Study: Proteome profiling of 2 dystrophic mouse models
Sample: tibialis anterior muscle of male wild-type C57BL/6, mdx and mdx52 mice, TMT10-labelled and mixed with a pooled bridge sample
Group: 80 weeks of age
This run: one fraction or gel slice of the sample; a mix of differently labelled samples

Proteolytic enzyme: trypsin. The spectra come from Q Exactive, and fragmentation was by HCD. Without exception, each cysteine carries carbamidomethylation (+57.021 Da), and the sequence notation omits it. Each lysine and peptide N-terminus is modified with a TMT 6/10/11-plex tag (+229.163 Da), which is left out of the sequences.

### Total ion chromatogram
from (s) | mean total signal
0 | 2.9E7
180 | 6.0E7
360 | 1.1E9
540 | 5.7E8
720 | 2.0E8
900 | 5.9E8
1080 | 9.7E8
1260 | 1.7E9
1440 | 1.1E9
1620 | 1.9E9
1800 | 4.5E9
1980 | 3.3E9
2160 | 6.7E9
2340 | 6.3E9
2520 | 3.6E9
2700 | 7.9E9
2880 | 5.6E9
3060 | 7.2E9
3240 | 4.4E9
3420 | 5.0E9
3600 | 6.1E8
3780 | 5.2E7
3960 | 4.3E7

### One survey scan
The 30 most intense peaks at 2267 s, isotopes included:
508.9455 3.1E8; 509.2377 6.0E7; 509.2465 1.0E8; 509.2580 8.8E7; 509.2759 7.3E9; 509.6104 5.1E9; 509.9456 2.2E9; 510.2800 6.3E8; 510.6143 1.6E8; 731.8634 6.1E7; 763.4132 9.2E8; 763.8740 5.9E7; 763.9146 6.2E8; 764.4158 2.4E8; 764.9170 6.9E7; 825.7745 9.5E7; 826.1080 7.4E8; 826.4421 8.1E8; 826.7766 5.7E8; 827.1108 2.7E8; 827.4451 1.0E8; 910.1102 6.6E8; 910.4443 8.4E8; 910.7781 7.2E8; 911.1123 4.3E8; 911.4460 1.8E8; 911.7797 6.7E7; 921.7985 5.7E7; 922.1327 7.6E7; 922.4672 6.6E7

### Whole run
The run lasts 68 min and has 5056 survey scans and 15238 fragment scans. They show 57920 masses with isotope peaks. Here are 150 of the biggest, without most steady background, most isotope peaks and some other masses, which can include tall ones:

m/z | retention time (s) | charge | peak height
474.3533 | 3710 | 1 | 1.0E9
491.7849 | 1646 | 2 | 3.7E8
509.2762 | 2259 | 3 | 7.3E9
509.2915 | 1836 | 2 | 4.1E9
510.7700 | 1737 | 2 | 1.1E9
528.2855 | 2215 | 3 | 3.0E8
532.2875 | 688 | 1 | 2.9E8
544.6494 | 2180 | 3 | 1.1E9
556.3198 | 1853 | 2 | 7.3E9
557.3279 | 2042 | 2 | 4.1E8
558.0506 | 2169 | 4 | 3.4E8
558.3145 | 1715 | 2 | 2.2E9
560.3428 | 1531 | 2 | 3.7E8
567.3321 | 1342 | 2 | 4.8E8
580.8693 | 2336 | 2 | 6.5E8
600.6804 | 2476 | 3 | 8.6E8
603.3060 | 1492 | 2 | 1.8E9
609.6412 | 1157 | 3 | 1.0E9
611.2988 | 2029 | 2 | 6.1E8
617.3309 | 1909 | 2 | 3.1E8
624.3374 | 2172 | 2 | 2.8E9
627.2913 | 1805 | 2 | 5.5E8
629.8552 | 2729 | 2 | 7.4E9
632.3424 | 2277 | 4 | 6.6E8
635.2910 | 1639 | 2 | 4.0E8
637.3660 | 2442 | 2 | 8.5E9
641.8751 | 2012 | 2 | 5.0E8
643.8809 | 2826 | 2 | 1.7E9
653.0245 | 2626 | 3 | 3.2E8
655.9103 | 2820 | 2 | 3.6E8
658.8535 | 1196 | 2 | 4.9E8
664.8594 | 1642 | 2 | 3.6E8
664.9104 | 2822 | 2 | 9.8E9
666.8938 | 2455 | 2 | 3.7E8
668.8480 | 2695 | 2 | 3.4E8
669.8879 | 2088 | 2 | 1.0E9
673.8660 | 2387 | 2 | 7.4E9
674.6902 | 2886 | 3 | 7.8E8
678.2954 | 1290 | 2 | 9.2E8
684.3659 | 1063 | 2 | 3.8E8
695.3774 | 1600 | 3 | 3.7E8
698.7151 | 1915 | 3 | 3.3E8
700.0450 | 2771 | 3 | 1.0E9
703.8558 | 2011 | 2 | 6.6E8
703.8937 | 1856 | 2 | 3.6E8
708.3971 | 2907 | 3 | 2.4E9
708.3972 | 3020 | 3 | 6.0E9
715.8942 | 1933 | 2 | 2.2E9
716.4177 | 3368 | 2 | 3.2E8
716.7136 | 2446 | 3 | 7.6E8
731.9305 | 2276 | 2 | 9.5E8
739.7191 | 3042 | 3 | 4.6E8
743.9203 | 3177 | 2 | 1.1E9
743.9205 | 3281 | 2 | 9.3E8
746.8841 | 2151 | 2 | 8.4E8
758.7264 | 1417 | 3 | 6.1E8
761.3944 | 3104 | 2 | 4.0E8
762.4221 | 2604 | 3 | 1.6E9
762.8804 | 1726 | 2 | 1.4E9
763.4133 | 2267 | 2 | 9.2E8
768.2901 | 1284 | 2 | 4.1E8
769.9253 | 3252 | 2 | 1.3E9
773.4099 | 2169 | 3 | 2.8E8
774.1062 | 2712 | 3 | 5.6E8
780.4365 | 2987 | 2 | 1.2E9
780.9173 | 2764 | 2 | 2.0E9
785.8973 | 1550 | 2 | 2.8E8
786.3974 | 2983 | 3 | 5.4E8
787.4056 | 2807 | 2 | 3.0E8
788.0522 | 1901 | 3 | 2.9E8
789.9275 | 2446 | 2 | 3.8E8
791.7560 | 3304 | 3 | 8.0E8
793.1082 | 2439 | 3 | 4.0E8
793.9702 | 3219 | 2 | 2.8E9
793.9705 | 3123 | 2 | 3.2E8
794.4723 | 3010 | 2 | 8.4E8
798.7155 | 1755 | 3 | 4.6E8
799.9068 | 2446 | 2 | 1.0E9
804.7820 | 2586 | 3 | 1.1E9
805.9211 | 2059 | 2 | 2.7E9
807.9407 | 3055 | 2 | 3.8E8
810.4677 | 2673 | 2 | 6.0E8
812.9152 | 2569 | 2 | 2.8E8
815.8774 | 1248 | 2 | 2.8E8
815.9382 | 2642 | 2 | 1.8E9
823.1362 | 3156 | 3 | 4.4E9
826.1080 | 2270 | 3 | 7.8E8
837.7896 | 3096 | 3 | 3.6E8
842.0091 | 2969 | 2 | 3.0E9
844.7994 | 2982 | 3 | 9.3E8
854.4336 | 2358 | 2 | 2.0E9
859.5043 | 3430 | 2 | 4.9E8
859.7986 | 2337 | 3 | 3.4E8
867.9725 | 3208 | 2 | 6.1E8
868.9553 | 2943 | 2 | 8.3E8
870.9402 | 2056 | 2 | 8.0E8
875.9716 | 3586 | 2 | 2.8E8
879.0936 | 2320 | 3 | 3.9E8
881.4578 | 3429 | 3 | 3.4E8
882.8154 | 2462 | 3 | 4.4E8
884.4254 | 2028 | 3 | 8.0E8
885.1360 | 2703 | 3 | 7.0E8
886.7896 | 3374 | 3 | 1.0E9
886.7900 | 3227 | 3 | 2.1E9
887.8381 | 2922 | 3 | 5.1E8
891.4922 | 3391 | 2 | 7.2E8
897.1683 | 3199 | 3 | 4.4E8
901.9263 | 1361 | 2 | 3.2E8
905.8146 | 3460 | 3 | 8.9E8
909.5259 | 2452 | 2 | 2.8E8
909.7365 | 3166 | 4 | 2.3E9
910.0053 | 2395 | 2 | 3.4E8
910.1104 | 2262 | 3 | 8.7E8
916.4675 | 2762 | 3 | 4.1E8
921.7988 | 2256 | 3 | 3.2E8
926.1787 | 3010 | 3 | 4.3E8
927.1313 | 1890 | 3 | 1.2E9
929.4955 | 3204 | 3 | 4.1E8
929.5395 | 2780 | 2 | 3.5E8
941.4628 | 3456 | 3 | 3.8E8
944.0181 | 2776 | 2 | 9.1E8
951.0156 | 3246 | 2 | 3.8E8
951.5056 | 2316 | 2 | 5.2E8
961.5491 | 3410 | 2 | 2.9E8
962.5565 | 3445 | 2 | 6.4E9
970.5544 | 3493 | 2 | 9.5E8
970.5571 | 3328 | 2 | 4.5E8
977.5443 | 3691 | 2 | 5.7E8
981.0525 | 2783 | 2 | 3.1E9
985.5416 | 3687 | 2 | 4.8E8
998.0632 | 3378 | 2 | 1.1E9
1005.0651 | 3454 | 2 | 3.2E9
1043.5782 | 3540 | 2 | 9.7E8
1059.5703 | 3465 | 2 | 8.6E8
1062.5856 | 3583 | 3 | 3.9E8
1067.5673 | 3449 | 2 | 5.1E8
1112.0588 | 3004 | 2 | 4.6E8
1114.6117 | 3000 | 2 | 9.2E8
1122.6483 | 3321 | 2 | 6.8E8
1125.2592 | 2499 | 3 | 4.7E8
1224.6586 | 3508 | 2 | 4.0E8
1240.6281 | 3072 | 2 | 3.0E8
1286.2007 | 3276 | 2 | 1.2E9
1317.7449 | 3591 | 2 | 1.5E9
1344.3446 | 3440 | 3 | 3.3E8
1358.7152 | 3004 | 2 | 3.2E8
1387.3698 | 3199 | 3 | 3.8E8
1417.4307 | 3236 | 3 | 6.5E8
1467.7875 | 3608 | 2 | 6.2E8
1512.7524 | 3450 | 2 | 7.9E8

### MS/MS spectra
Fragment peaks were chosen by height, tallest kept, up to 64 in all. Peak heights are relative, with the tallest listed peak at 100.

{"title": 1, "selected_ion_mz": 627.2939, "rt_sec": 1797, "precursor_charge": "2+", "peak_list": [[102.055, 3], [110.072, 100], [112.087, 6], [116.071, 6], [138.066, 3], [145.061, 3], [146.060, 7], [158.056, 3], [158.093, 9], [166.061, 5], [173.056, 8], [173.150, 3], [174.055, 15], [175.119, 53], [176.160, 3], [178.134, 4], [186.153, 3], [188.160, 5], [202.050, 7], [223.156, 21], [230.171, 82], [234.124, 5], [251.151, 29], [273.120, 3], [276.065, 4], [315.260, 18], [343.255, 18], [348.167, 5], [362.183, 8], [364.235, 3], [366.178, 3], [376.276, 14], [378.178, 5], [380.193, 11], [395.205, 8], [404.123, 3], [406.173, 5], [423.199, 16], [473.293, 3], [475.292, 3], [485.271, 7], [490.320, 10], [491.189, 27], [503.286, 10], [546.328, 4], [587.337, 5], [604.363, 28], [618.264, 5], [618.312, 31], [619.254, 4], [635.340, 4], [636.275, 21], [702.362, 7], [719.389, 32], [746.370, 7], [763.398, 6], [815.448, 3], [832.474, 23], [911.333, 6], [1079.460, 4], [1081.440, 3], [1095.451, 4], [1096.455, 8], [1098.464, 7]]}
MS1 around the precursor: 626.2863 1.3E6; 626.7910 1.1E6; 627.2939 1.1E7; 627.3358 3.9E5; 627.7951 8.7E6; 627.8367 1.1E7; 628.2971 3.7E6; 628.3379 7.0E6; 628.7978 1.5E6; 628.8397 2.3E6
Assigned peaks:
112.087: immonium R-NH3
158.093: y1-NH3
175.119: y1
230.171: intact tag
273.120: y2-NH3
315.260: a1
343.255: b1
404.123: internal CDQ
475.292: a2
485.271: b2-H2O
491.189: y3-NH3
503.286: b2
618.264: y4-H2O
618.312: b3
619.254: y4-NH3
636.275: y4
746.370: b4
911.333: y6
1079.460: b6
Peptide call: ICDQW(diox)DR
Confidence: 90%
Not ruled out: none

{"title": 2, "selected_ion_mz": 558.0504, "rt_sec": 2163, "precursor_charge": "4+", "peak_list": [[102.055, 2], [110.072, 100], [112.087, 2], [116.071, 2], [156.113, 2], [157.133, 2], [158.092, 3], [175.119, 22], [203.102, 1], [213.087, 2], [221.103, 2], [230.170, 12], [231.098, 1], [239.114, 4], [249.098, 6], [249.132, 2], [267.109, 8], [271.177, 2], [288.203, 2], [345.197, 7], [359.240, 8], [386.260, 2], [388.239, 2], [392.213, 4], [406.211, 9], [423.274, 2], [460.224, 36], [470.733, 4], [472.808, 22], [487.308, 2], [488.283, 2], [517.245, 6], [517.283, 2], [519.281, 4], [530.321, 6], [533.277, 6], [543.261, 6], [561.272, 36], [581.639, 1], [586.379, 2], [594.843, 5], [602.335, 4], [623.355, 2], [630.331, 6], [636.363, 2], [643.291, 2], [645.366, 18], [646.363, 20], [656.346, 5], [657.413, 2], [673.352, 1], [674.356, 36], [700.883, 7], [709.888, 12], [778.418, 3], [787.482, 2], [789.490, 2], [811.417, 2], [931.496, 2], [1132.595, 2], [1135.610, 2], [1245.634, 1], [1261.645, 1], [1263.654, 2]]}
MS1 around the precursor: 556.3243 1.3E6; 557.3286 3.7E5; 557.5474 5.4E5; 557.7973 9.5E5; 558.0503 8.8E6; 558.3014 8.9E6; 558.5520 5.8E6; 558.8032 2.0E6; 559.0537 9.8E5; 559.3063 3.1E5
Assigned peaks:
102.055: immonium E
110.072: immonium H
112.087: immonium R-NH3
158.092: y1-NH3
175.119: y1
203.102: internal ET-CO
213.087: internal ET-H2O
230.170: intact tag
231.098: internal ET
239.114: internal HE-CO
249.098: internal HE-H2O
267.109: internal HE
271.177: y2-NH3
288.203: y2
345.197: b1
359.240: y3
406.211: b5^2
423.274: y5^2
460.224: b2
470.733: b6^2
472.808: y6^2
487.308: internal KE
488.283: y4
519.281: y11^3
530.321: y7^2
533.277: a3
543.261: b3-H2O
561.272: b3
586.379: internal VKE
594.843: y8^2
636.363: y9-H2O^2
643.291: b9^2
645.366: y9^2
646.363: a4
656.346: b4-H2O
657.413: internal VKEA
674.356: b4
700.883: y10-H2O^2
709.888: y10^2
778.418: y11^2
811.417: b5
Peptide call: DDTLHETEDVKEAIR
Confidence: 99%
Not ruled out: none

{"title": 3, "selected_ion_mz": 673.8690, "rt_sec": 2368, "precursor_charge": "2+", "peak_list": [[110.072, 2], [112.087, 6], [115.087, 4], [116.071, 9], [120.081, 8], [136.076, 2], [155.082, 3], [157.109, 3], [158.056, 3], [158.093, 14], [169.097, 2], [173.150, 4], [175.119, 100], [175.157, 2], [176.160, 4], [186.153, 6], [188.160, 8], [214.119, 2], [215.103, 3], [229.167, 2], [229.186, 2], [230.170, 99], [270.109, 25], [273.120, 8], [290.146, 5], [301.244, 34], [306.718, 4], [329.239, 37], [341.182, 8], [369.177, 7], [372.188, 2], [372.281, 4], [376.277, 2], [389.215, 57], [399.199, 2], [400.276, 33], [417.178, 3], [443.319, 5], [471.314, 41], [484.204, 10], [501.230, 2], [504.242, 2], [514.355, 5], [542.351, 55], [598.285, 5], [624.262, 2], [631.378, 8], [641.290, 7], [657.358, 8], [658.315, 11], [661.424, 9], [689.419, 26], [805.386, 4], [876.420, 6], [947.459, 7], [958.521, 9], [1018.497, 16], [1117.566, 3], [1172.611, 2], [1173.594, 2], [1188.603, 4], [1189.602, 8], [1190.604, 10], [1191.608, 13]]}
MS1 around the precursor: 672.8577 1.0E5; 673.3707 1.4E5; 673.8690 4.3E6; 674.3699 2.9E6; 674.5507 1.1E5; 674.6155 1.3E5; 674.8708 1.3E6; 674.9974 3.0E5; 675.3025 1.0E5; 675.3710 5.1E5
Assigned peaks:
112.087: immonium R-NH3
120.081: immonium F
155.082: internal PG
157.109: y1-H2O
158.093: y1-NH3
175.119: y1
214.119: internal AAA
215.103: internal DV
230.170: intact tag
270.109: internal PGD
273.120: y2-NH3
290.146: y2
301.244: a1
329.239: b1
369.177: internal PGDV
372.188: y3-NH3
372.281: a2
389.215: y3
400.276: b2
417.178: internal FPGD
443.319: a3
471.314: b3
484.204: internal PGDVD
504.242: y4
514.355: a4
542.351: b4
641.290: y6-NH3
658.315: y6
661.424: a5
689.419: b5
805.386: y7
876.420: y8
947.459: y9
958.521: b8
1018.497: y10
1172.611: b10
Peptide call: VAAAFPGDVDR
Confidence: 99%
Not ruled out: none

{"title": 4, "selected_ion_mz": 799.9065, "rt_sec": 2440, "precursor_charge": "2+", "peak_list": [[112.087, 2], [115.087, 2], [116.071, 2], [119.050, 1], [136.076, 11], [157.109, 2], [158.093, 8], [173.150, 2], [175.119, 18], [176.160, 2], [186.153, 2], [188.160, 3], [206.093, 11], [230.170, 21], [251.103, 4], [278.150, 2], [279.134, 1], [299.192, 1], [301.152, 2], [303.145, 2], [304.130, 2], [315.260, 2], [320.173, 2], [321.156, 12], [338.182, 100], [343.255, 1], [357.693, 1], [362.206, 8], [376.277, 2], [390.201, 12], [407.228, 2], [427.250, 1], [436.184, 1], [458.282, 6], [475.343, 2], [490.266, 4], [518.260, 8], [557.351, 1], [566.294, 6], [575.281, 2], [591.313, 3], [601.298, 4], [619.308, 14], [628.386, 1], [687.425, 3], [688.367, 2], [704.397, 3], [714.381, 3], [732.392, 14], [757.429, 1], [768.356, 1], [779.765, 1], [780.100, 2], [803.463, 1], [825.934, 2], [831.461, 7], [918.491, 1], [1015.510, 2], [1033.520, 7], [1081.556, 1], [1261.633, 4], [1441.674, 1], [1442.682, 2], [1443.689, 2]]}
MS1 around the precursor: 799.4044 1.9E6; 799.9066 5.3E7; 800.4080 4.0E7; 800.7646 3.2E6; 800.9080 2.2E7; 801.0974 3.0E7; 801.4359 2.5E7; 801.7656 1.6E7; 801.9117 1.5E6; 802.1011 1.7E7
Assigned peaks:
112.087: immonium R-NH3
136.076: immonium Y
157.109: y1-H2O
158.093: y1-NH3
175.119: y1
230.170: intact tag
320.173: y2-H2O
321.156: y2-NH3
338.182: y2
362.206: a1
390.201: b1
436.184: y3-NH3
490.266: a2
518.260: b2
566.294: y4
591.313: a3
601.298: b3-H2O
619.308: b3
704.397: a4
714.381: b4-H2O
732.392: b4
768.356: y6
803.463: a5
831.461: b5
918.491: b6
1015.510: b7-H2O
1033.520: b7
1081.556: y9
1261.633: b9
Peptide call: CQTLVSDIDYR
Confidence: 99%
Not ruled out: none

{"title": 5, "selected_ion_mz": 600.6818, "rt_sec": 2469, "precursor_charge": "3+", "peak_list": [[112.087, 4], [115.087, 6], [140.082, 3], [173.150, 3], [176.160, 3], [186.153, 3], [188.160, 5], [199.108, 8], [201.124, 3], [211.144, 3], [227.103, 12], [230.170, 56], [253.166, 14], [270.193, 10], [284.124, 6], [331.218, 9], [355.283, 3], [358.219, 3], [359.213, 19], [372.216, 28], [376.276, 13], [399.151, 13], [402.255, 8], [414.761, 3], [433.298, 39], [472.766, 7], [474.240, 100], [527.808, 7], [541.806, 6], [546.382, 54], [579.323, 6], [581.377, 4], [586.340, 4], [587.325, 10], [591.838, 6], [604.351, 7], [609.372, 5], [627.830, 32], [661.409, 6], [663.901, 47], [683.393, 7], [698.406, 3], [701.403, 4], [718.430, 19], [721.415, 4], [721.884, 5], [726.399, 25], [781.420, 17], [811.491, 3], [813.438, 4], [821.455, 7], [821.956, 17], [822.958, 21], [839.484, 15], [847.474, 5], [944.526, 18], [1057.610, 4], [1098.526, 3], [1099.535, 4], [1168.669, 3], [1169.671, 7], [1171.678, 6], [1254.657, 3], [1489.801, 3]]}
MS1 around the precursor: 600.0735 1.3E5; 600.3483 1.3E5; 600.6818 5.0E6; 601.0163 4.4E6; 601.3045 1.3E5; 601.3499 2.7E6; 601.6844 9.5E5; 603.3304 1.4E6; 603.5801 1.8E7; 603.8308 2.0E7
Assigned peaks:
112.087: immonium R-NH3
199.108: internal PE-CO
211.144: internal LP
227.103: internal PE
230.170: intact tag
270.193: internal LR
284.124: internal PEG
331.218: a1
359.213: b1
372.216: b4^2
376.276: y1
399.151: internal PEGD
433.298: y2
472.766: y7^2
474.240: b2
541.806: b7^2
546.382: y3
587.325: b3
627.830: b9^2
661.409: y4
663.901: y10^2
701.403: y5-NH3
718.430: y5
721.415: y11^2
726.399: b4-NH3
839.484: b5-NH3
847.474: y6
944.526: y7
1057.610: y8
1254.657: b9
Peptide call: EDLRLPEGDLGK
Confidence: 99%
Not ruled out: none

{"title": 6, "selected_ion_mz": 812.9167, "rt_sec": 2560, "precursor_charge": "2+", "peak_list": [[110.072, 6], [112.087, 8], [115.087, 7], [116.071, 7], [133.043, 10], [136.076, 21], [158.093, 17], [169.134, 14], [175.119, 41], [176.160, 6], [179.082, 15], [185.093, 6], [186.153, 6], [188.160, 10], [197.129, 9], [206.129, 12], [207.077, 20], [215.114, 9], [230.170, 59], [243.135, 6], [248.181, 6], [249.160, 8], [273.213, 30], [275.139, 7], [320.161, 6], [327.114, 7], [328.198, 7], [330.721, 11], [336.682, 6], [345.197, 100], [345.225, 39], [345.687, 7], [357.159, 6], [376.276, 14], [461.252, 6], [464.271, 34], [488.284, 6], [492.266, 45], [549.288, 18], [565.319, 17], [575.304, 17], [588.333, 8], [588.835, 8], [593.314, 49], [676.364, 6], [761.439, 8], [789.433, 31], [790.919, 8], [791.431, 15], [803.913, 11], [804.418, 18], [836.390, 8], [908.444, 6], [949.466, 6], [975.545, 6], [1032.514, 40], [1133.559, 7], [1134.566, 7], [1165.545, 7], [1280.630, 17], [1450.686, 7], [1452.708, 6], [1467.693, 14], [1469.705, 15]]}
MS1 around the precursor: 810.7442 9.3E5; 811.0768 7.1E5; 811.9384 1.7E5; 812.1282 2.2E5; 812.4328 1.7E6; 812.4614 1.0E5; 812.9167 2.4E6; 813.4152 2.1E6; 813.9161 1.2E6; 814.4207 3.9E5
Assigned peaks:
112.087: immonium R-NH3
133.043: immonium C(cam)
158.093: y1-NH3
169.134: internal PV-CO
175.119: y1
197.129: internal PV
215.114: y2-NH3
230.170: intact tag
243.135: internal EL
328.198: y3-NH3
345.197: b1
345.225: y3
357.159: internal PVC
464.271: a2
492.266: b2
565.319: a3
593.314: b3
676.364: y6
761.439: a5
789.433: b5
803.913: prec-H2O^2
804.418: prec-H2O^2 iso1
836.390: y7
949.466: b6
1032.514: y9
1133.559: y10
1134.566: y10 iso1
1280.630: y11
Peptide call: DFTPVCTTELGR
Confidence: 99%
Not ruled out: none

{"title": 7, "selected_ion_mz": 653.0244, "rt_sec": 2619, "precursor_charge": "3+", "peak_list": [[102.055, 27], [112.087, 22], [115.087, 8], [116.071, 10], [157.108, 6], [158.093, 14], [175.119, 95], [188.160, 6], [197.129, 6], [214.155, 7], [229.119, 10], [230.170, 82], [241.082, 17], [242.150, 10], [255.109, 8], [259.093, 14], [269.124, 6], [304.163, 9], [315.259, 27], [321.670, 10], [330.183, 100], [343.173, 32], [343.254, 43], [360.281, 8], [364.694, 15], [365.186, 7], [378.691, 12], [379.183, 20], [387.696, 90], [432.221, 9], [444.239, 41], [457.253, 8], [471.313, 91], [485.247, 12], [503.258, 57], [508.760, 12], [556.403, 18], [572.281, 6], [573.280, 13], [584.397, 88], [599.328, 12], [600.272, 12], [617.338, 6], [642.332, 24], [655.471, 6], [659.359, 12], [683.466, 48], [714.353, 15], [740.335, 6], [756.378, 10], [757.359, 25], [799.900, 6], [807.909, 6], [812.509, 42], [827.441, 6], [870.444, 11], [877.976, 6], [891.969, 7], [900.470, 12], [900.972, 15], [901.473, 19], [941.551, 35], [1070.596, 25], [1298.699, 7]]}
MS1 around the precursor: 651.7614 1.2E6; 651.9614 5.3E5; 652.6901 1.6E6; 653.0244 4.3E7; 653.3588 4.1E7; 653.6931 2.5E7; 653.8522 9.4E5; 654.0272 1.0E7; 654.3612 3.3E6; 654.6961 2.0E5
Assigned peaks:
102.055: immonium E
112.087: immonium R-NH3
157.108: y1-H2O
158.093: y1-NH3
175.119: y1
214.155: internal QL-CO
229.119: internal VE
230.170: intact tag
241.082: internal EE-H2O
242.150: internal QL
259.093: internal EE
304.163: y2
315.259: a1
321.670: y5-NH3^2
330.183: y5^2
343.173: internal DRA
343.254: b1
378.691: y6-H2O^2
379.183: y6-NH3^2
387.696: y6^2
432.221: y3
444.239: y7^2
471.313: b2
485.247: y4-H2O
503.258: y4
508.760: y8^2
556.403: a3
573.280: y9^2
584.397: b3
642.332: y5-NH3
655.471: a4
659.359: y5
683.466: b4
756.378: y6-H2O
757.359: y6-NH3
807.909: y13^2
812.509: b5
870.444: y7-NH3
891.969: b13^2
941.551: b6
1070.596: b7
1298.699: b9
Peptide call: IQLVEEELDRAQER
Confidence: 99%
Not ruled out: none

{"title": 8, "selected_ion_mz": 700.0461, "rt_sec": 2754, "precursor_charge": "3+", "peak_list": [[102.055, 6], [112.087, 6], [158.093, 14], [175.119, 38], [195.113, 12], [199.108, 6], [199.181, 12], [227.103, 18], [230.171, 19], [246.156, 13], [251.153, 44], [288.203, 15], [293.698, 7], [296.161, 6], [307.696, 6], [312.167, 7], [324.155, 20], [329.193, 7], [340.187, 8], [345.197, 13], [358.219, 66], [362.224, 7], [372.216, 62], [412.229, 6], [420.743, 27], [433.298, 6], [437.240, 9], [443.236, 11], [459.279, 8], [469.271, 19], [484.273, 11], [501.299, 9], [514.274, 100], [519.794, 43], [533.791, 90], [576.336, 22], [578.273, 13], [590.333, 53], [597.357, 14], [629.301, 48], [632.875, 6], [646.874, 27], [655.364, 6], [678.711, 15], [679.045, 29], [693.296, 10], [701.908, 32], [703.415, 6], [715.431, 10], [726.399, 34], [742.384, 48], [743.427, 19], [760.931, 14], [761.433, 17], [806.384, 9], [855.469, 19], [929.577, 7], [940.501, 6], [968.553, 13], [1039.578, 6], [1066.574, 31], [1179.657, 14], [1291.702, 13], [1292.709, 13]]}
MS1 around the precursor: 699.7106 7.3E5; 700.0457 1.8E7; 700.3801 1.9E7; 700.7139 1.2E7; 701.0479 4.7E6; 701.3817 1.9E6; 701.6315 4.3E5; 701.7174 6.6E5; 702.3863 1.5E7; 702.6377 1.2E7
Assigned peaks:
102.055: immonium E
112.087: immonium R-NH3
158.093: y1-NH3
175.119: y1
195.113: internal PP
199.108: internal EP-CO
227.103: internal EP
230.171: intact tag
246.156: y2
251.153: b2^2
307.696: b3^2
324.155: internal EPP
329.193: y3-CH4SO
340.187: internal LEP
345.197: b1
372.216: b4^2
412.229: b5-NH3^2
420.743: b5^2
437.240: internal LEPP
443.236: y4-CH4SO
469.271: b6^2
484.273: b2-NH3
501.299: b2
514.274: y5-CH4SO
533.791: b7^2
578.273: y5
590.333: b8^2
597.357: b3-NH3
629.301: y6-CH4SO
646.874: b9^2
678.711: prec-CH4SO^3
679.045: prec-CH4SO^3 iso1
693.296: y6
703.415: b10^2
715.431: a4
726.399: b4-NH3
742.384: y7-CH4SO
743.427: b4
760.931: b11^2
761.433: b11^2 iso1
806.384: y7
855.469: y8-CH4SO
968.553: y9-CH4SO
1066.574: b7
1179.657: b8
1291.702: y12-CH4SO
1292.709: y12-CH4SO iso1
Peptide call: DRLEPPELILDANM(ox)AR
Confidence: 99%
Not ruled out: none

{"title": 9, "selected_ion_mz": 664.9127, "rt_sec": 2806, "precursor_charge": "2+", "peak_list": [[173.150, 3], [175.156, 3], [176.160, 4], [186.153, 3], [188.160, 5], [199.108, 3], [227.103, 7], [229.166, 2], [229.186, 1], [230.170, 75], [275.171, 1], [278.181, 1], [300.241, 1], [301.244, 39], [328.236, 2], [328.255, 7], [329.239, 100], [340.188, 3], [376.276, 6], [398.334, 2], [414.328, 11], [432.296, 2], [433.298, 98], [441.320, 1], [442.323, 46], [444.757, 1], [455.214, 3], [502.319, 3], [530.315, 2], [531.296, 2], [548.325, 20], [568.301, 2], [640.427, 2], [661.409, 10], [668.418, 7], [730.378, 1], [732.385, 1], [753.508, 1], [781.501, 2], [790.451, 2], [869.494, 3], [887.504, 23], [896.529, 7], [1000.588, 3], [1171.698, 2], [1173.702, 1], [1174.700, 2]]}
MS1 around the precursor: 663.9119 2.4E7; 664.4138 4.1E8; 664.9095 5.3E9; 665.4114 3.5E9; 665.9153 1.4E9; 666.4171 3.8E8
Assigned peaks:
199.108: internal PE-CO
227.103: internal PE
230.170: intact tag
301.244: a1
329.239: b1
340.188: internal IPE
376.276: y1
414.328: a2
433.298: y2
442.323: b2
455.214: internal PELN(deam)
530.315: y3-H2O
531.296: y3-NH3
548.325: y3
640.427: a4
661.409: y4
668.418: b4
753.508: a5
781.501: b5
790.451: y5
869.494: y6-H2O
887.504: y6
896.529: b6
1000.588: y7
Peptide call: VIPELN(deam)GK
Confidence: 99%
Not ruled out: none

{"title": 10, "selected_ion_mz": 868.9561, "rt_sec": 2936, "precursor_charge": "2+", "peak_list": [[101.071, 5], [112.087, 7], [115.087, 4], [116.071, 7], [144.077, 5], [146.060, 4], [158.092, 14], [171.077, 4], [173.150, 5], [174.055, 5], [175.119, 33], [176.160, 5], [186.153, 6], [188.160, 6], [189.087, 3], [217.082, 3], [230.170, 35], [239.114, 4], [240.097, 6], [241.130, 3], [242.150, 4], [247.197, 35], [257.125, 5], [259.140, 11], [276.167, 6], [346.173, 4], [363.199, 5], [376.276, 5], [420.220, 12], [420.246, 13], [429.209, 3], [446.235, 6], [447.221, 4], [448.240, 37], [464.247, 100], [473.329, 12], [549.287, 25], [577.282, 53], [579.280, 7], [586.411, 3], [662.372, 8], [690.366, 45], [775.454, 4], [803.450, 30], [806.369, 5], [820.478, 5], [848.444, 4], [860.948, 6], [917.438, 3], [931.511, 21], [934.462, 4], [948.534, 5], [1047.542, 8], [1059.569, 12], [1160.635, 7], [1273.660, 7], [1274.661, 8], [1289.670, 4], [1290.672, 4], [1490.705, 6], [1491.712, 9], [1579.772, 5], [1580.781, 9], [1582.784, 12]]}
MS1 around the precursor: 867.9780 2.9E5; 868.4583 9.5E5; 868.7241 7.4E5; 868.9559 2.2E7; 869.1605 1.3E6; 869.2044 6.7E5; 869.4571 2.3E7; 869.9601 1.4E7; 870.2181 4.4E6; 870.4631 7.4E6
Assigned peaks:
101.071: immonium Q
112.087: immonium R-NH3
158.092: y1-NH3
171.077: internal TS-H2O
175.119: y1
189.087: internal TS
217.082: internal DT
230.170: intact tag
242.150: internal LQ
257.125: internal QQ
259.140: y2-NH3
276.167: y2
346.173: y3-NH3
363.199: y3
420.246: a1
446.235: y4-H2O
447.221: y4-NH3
448.240: b1
464.247: y4
549.287: a2
577.282: b2
579.280: y5
662.372: a3
690.366: b3
775.454: a4
803.450: b4
917.438: y8-NH3
931.511: b5
934.462: y8
1047.542: y9
1059.569: b6
1160.635: y10
1273.660: b8
1274.661: b8 iso1
1289.670: y11
1290.672: y11 iso1
Peptide call: W(diox)ELLQQVDTSTR
Confidence: 90%
Not ruled out: none

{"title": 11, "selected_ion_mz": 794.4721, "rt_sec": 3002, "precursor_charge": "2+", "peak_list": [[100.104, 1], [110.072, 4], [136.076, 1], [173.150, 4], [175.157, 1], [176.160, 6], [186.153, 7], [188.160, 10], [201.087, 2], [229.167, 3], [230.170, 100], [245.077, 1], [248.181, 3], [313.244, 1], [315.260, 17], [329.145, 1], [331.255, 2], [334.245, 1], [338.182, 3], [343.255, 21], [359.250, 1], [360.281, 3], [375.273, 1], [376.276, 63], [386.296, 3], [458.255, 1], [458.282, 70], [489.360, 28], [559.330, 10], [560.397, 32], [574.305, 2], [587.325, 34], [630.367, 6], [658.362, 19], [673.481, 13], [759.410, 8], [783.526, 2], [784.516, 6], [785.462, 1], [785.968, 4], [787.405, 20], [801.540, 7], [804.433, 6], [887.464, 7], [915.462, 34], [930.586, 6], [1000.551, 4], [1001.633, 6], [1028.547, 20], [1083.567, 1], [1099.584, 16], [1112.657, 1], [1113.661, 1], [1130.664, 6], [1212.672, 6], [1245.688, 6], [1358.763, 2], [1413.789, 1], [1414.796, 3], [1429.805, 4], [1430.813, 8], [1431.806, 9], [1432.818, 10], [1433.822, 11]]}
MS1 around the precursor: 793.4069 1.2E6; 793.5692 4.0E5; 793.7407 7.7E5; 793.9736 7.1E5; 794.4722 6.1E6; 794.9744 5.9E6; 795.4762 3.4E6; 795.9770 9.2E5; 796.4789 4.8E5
Assigned peaks:
201.087: internal EA
230.170: intact tag
245.077: internal DE
315.260: a1
329.145: internal AEQ
343.255: b1
359.250: y1-NH3
376.276: y1
458.282: b2
489.360: y2
559.330: a3
560.397: y3
587.325: b3
630.367: a4
658.362: b4
673.481: y4
759.410: a5
784.516: y5-NH3
785.462: prec-H2O^2
787.405: b5
801.540: y5
887.464: a6
915.462: b6
930.586: y6
1000.551: a7
1028.547: b7
1099.584: b8
1112.657: y8-H2O
1113.661: y8-H2O iso1
1130.664: y8
1212.672: b9
1245.688: y9
Peptide call: LDEAEQLALK
Confidence: 50%
Not ruled out: LDEAEQIALK, probability 50%
The sequence fits with Ile and with Leu.

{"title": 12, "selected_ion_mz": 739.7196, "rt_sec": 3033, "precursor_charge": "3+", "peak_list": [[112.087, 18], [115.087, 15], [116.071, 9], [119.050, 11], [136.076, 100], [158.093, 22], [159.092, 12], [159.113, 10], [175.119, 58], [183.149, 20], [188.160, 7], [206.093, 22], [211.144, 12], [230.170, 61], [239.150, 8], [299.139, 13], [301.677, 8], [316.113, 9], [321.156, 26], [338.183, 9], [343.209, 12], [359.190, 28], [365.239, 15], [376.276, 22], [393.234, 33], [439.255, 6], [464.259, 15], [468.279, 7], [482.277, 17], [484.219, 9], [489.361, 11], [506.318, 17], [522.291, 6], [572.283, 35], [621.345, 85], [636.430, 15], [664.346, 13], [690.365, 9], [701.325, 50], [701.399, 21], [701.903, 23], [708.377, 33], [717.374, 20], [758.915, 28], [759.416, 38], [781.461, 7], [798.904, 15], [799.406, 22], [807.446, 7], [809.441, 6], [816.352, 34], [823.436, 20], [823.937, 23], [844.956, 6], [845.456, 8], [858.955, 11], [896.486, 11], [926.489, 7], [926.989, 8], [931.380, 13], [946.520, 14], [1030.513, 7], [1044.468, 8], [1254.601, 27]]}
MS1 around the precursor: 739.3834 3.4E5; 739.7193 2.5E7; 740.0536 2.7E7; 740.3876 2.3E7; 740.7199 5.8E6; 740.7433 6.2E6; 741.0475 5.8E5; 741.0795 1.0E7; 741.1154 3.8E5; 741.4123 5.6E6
Assigned peaks:
112.087: immonium R-NH3
136.076: immonium Y
158.093: y1-NH3
175.119: y1
183.149: internal PL-CO
211.144: internal PL
230.170: intact tag
316.113: internal DEA
321.156: y2-NH3
338.183: y2
343.209: internal SVR
365.239: a1
393.234: b1
439.255: internal PLLD
482.277: b6^2
484.219: y3-NH3
506.318: b2
522.291: b7-NH3^2
572.283: y4
621.345: b3
690.365: b4-H2O
701.325: y5
701.399: b10^2
701.903: b10^2 iso1
708.377: b4
758.915: b11^2
759.416: b11^2 iso1
798.904: y13^2
799.406: y13^2 iso1
807.446: b5
816.352: y6
823.436: b12^2
823.937: b12^2 iso1
858.955: b13^2
931.380: y7
946.520: b6-NH3
1044.468: y8
1254.601: y10
Peptide call: YLDSVRPLLDDEAYYR
Confidence: 99%
Not ruled out: none

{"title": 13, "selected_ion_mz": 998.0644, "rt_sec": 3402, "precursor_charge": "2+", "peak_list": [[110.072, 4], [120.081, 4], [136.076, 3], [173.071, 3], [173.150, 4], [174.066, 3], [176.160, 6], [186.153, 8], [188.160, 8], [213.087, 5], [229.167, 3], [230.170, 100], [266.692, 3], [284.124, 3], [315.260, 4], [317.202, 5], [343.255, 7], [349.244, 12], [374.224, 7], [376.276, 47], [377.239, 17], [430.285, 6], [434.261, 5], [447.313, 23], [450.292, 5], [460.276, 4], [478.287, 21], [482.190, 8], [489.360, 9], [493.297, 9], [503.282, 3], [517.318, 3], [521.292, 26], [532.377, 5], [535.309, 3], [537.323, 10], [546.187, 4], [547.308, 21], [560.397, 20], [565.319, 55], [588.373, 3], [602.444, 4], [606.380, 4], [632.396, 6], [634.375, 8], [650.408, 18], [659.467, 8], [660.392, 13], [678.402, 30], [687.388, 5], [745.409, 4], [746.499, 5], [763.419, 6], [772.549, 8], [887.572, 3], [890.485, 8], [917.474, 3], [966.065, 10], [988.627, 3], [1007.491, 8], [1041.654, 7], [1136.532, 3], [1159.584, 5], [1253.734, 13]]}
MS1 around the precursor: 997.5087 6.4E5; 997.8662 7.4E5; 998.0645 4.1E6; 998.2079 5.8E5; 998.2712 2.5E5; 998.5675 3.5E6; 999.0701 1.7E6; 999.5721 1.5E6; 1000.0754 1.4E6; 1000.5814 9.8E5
Assigned peaks:
120.081: immonium F
230.170: intact tag
317.202: b1
374.224: b2
376.276: y1
489.360: y2
493.297: a3
503.282: b3-H2O
521.292: b3
602.444: y3
606.380: a4
634.375: b4
745.409: b5-H2O
746.499: y5
763.419: b5
988.627: y7
1007.491: b7
1136.532: b8
Peptide call: SGFIEEDELGSILK
Confidence: 90%
Not ruled out: none

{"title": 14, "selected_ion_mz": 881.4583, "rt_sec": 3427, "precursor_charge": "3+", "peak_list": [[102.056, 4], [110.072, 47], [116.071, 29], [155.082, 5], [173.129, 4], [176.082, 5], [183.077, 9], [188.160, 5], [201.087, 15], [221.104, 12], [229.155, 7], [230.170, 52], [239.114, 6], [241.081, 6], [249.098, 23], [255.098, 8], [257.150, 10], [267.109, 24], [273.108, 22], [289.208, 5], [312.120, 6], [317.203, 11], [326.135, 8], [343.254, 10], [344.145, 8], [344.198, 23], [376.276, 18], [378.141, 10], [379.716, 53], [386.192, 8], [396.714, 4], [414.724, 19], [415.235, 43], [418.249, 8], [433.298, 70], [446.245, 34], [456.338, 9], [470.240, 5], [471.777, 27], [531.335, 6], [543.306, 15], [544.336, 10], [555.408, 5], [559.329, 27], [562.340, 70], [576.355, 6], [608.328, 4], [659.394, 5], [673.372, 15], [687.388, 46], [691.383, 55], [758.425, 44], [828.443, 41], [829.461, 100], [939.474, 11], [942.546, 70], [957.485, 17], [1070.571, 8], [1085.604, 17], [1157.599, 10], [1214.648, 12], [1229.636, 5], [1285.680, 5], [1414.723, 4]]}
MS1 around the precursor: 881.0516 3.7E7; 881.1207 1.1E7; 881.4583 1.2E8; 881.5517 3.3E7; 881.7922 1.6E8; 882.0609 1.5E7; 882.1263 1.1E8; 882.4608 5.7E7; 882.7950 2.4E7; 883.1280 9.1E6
Assigned peaks:
102.056: immonium E
110.072: immonium H
183.077: internal EA-H2O
201.087: internal EA
229.155: internal LE(me)-CO
230.170: intact tag
239.114: internal EH-CO
249.098: internal EH-H2O
255.098: internal E(me)E-H2O
257.150: internal LE(me)
267.109: internal EH
273.108: internal E(me)E
289.208: a1
317.203: b1
326.135: internal E(me)EA-H2O
344.145: internal E(me)EA
376.276: y1
386.192: internal LE(me)E
414.724: y5^2
418.249: a2
433.298: y2
446.245: b2
470.240: y6-H2O^2
531.335: a3
559.329: b3
562.340: y3
659.394: a4
673.372: y4-H2O
687.388: b4
691.383: y4
758.425: b5
828.443: y5
829.461: b6
939.474: y6-H2O
942.546: b7
957.485: y6
1070.571: y7
1085.604: b8
1157.599: y8
1214.648: b9
1285.680: b10
1414.723: b11
Peptide call: SELQAALE(me)EAEASLEHEEGK
Confidence: 90%
Not ruled out: none

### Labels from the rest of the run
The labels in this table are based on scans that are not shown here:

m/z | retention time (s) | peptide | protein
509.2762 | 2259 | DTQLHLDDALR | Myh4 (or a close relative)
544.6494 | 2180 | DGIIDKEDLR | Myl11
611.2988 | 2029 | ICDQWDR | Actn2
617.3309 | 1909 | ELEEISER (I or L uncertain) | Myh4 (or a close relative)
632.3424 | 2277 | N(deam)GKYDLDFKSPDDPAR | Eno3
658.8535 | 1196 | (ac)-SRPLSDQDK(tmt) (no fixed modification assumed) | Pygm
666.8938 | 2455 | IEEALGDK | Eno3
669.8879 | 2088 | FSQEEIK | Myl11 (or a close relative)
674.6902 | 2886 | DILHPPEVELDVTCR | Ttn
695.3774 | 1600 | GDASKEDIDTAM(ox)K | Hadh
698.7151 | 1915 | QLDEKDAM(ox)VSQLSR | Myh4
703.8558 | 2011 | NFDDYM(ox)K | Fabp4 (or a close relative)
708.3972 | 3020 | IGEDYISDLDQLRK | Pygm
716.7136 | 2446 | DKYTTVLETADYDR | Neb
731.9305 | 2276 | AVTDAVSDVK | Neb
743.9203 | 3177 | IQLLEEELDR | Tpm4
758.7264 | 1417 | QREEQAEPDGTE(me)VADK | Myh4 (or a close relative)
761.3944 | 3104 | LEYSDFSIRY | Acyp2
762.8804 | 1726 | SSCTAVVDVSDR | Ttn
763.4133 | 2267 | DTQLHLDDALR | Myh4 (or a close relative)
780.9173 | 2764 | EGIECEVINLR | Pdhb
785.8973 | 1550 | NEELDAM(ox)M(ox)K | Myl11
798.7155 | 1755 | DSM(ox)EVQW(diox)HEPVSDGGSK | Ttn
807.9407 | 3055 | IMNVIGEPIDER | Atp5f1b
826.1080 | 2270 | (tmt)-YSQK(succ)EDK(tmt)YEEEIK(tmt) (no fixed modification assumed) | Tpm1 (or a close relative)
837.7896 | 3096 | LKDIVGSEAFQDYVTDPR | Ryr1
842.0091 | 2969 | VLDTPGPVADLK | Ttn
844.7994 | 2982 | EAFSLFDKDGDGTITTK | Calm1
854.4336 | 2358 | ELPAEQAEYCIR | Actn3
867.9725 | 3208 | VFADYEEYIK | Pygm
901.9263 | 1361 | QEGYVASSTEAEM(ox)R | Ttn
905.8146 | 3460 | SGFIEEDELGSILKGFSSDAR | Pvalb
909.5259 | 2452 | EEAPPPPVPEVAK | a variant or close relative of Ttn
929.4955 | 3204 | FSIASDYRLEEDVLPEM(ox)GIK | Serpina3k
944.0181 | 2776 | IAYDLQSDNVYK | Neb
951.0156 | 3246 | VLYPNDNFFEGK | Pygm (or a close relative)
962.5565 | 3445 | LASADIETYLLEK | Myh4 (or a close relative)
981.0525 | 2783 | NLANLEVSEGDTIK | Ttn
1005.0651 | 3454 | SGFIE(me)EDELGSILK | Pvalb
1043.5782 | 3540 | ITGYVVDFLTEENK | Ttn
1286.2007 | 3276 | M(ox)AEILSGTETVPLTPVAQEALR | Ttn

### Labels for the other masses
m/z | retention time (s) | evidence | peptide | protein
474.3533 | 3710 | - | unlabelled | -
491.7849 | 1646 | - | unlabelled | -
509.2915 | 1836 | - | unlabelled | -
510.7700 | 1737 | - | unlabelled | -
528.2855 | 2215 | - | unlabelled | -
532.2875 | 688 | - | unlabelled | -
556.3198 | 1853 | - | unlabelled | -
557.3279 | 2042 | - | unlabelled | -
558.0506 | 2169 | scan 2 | DDTLHETEDVKEAIR | Uqcrb
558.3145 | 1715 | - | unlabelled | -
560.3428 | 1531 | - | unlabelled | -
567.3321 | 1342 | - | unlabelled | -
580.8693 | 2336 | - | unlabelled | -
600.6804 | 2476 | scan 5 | EDLRLPEGDLGK | Eif5a
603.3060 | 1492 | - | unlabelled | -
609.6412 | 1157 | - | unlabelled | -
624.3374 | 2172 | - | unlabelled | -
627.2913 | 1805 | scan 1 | ICDQW(diox)DR | Actn2
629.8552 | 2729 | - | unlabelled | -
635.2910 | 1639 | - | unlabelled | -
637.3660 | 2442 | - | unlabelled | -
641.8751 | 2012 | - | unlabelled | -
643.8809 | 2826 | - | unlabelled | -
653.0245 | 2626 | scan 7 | IQLVEEELDRAQER | Tpm1 (or a close relative)
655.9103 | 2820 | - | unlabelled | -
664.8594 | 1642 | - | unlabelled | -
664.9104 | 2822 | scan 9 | VIPELN(deam)GK | Gapdh
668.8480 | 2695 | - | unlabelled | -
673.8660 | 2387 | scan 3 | VAAAFPGDVDR | Pygm
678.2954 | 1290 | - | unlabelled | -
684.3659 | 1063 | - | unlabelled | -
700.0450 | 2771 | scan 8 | DRLEPPELILDANM(ox)AR | Ttn
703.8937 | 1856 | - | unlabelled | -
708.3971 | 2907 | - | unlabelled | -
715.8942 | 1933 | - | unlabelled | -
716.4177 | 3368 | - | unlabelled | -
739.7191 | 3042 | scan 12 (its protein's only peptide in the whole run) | YLDSVRPLLDDEAYYR | Cpt1b (rests on one peptide)
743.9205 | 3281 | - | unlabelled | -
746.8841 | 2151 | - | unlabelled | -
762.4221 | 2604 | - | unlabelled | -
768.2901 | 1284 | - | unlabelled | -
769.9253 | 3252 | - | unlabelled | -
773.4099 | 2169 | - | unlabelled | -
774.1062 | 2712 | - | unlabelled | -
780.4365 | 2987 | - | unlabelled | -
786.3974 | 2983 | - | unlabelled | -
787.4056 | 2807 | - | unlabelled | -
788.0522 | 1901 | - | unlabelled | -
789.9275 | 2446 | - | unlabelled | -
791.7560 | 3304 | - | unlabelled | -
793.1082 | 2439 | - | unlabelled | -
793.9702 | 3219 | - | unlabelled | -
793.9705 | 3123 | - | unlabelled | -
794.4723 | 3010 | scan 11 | LDEAEQLALK (I or L uncertain) | Myh4 (or a close relative)
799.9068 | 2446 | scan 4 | CQTLVSDIDYR | Neb
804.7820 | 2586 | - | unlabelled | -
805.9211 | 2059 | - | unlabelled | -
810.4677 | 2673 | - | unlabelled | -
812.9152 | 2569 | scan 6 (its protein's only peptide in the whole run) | DFTPVCTTELGR | Prdx6 (rests on one peptide)
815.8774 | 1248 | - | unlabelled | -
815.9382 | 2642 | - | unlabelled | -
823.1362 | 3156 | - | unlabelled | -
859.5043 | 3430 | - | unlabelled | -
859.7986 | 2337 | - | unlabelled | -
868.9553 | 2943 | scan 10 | W(diox)ELLQQVDTSTR | KRT1 of Homo sapiens (or a close relative), a contaminant
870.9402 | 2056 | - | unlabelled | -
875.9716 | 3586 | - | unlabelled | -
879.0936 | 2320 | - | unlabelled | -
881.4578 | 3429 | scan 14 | SELQAALE(me)EAEASLEHEEGK | Myh1
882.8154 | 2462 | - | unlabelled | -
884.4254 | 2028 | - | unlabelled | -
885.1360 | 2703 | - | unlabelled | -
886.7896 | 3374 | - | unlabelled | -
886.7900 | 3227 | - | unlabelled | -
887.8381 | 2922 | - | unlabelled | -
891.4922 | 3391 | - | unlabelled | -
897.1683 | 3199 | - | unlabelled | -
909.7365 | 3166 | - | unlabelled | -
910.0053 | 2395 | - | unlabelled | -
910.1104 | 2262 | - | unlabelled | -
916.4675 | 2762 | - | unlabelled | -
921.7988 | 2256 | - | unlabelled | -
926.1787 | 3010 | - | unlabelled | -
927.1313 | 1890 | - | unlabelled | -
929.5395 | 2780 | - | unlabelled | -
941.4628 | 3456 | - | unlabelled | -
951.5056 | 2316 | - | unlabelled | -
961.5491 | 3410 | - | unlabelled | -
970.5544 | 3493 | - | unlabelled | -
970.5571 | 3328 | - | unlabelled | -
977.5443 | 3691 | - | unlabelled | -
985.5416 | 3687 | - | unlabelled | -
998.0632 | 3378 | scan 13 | SGFIEEDELGSILK | Pvalb
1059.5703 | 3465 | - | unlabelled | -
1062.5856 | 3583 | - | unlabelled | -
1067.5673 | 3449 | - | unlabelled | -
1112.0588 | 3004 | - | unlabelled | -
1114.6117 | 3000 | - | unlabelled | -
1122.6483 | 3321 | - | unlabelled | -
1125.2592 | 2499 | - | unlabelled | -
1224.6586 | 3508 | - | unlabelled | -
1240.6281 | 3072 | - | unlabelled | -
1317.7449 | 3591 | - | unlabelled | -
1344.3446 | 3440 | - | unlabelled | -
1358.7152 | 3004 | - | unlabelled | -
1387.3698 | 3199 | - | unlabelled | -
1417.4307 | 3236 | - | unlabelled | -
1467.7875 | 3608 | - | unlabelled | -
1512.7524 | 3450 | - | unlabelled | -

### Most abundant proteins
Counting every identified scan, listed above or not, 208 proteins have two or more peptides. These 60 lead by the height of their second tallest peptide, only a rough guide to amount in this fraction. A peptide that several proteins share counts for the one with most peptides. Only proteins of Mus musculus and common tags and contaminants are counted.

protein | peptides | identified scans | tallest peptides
Myosin-4 (Myh4, Q5SX39) | 92 | 176 | 7.3E9 6.4E9 1.6E9
Glycogen phosphorylase, muscle form (Pygm, Q9WUB3) | 14 | 30 | 7.4E9 6.0E9 6.1E8
Titin (Ttn, A2ASS6) | 183 | 230 | 3.1E9 3.0E9 1.4E9
Actin, alpha skeletal muscle (Acta1, P68134) | 12 | 27 | 1.3E9 1.1E9 3.0E8
Myosin regulatory light chain 11 (Myl11, P97457) | 13 | 26 | 3.4E9 1.1E9 1.0E9
Nebulin (Neb, A0A571BF58) | 48 | 60 | 1.0E9 9.5E8 9.1E8
Parvalbumin alpha (Pvalb, P32848) | 6 | 14 | 3.2E9 8.9E8 1.6E8
Tropomyosin alpha-1 chain (Tpm1, P58771) | 23 | 42 | 7.9E9 7.8E8 3.2E8
Beta-enolase (Eno3, P21550) | 9 | 12 | 6.6E8 3.7E8 2.0E8
Myosin-1 (Myh1, Q5SX40) | 20 | 32 | 3.4E8 2.2E8 2.2E8
Alpha-actinin-3 (Actn3, O88990) | 20 | 28 | 2.0E9 2.2E8 1.9E8
Myomesin-1 (Myom1, Q62234) | 15 | 16 | 2.7E8 2.2E8 1.8E8
Ryanodine receptor 1 (Ryr1, E9PZQ0) | 13 | 15 | 3.6E8 1.7E8 3.5E7
Creatine kinase M-type (Ckm, P07310) | 11 | 24 | 4.6E9 1.5E8 7.1E7
Alpha-actinin-2 (Actn2, Q9JI91) | 8 | 14 | 6.1E8 1.5E8 2.0E7
Pyruvate kinase PKM (Pkm, P52480) | 7 | 9 | 2.3E8 1.2E8 5.7E7
Sarcoplasmic/endoplasmic reticulum calcium ATPase 1 (Atp2a1, Q8R429) | 20 | 27 | 1.1E8 1.1E8 1.1E8
Calmodulin-1 (Calm1, P0DP26) | 5 | 10 | 9.3E8 1.0E8 9.7E7
Troponin C, skeletal muscle (Tnnc2, P20801) | 10 | 15 | 1.8E8 9.3E7 9.3E7
Myomesin 2 (Myom2, Q14BI5) | 13 | 16 | 1.9E8 8.8E7 2.4E7
Annexin A5 (Anxa5, P48036) | 3 | 5 | 1.9E8 7.7E7 5.0E6
Fructose-bisphosphate aldolase A (Aldoa, P05064) | 7 | 23 | 1.9E8 6.7E7 1.9E7
ATP synthase F(1) complex subunit alpha, mitochondrial (Atp5f1a, Q03265) | 9 | 9 | 7.9E7 6.6E7 4.3E7
Obscurin (Obscn, A2AAJ9) | 5 | 6 | 1.1E8 4.7E7 1.6E7
60 kDa heat shock protein, mitochondrial (Hspd1, P63038) | 2 | 3 | 2.6E8 4.6E7
Carbonic anhydrase 3 (Ca3, P16015) | 4 | 4 | 8.7E7 4.5E7 1.0E7
Basement membrane-specific heparan sulfate proteoglycan core protein (Hspg2, Q05793) | 3 | 4 | 1.7E8 4.4E7 2.9E7
Calsequestrin-1 (Casq1, O09165) | 4 | 4 | 5.1E7 4.3E7 2.2E7
Alpha-enolase (Eno1, P17182) | 3 | 5 | 4.7E8 4.1E7 4.3E6
Ubiquitin-ribosomal protein eS31 fusion protein (Rps27a, P62983) (or a close relative) | 3 | 8 | 5.1E7 4.0E7 1.2E6
Programmed cell death 6-interacting protein (Pdcd6ip, Q9WU78) | 2 | 2 | 6.5E7 3.9E7
Vimentin (Vim, P20152) | 4 | 4 | 1.9E8 3.6E7 3.1E7
Myosin-binding protein C, fast-type (Mybpc2, Q5XKE0) | 13 | 16 | 7.2E7 3.5E7 2.5E7
Tropomyosin beta chain (Tpm2, P58774) | 9 | 9 | 1.8E8 3.5E7 2.7E7
Phosphoglucomutase-1 (Pgm1, Q9D0F9) | 6 | 8 | 4.1E7 3.5E7 1.2E7
Plectin (Plec, Q9QXS1) | 22 | 28 | 6.3E7 3.4E7 2.7E7
Myosin light chain 1/3, skeletal muscle isoform (Myl1, P05977) | 9 | 18 | 7.2E7 3.1E7 2.6E7
Troponin T, fast skeletal muscle (Tnnt3, Q9QZ47) | 7 | 11 | 1.8E8 3.0E7 1.4E7
Pyruvate dehydrogenase E1 component subunit beta, mitochondrial (Pdhb, Q9D051) | 2 | 3 | 2.0E9 3.0E7
AHNAK nucleoprotein (Ahnak, E9Q616) | 9 | 11 | 1.2E8 2.6E7 1.5E7
SH3 and cysteine-rich domain-containing protein 3 (Stac3, Q8BZ71) | 3 | 4 | 3.3E7 2.4E7 9.9E6
Dystrophin (Dmd, P11531) | 6 | 6 | 2.1E7 2.1E7 1.5E7
Laminin subunit beta-2 (Lamb2, Q61292) | 2 | 3 | 8.6E7 2.1E7
Myosin-binding protein C, slow-type (Mybpc1, A0A571BEN1) | 15 | 16 | 3.0E7 2.0E7 8.7E6
Collagen alpha-3(VI) chain (Col6a3, E9PWQ3) | 12 | 15 | 2.2E8 1.9E7 1.8E7
NADH dehydrogenase [ubiquinone] 1 beta subcomplex subunit 10 (Ndufb10, Q9DCS9) | 2 | 9 | 9.3E7 1.9E7
Isocitrate dehydrogenase [NADP], mitochondrial (Idh2, P54071) | 3 | 5 | 8.1E7 1.9E7 8.6E6
UDP-N-acetylglucosamine--peptide N-acetylglucosaminyltransferase 110 kDa subunit (Ogt, Q8CGY8) | 2 | 2 | 2.5E7 1.9E7
Valine--tRNA ligase (Vars1, Q9Z1Q9) | 2 | 4 | 2.0E7 1.7E7
Alpha-1-antitrypsin 1-2 (Serpina1b, P22599) (or a close relative) | 2 | 2 | 2.6E7 1.7E7
Leucine-rich PPR motif-containing protein, mitochondrial (Lrpprc, Q6PB66) | 2 | 2 | 2.9E7 1.7E7
Glycogen debranching enzyme (Agl, F8VPN4) | 7 | 8 | 3.2E7 1.6E7 8.1E6
ATP synthase F(1) complex catalytic subunit beta, mitochondrial (Atp5f1b, P56480) | 5 | 8 | 1.7E9 1.6E7 3.1E6
Acyl-coenzyme A thioesterase 2, mitochondrial (Acot2, Q9QYR9) | 3 | 3 | 3.1E7 1.6E7 5.3E5
Laminin subunit alpha-2 (Lama2, Q60675) | 2 | 2 | 1.5E8 1.6E7
Isoform 2 of Sarcalumenin (Srl, Q7TQ48-1) | 5 | 11 | 4.6E8 1.5E7 4.5E6
Albumin (Alb, P07724) | 12 | 15 | 3.2E7 1.4E7 1.0E7
Elongation factor G, mitochondrial (Gfm1, Q8K0D5) | 2 | 2 | 1.5E7 1.4E7
LIM domain-binding protein 3 (Ldb3, Q9JKS4) | 4 | 8 | 1.4E8 1.3E7 4.8E6
Non-selective voltage-gated ion channel VDAC1 (Vdac1, Q60932) | 4 | 4 | 2.4E7 1.3E7 1.1E7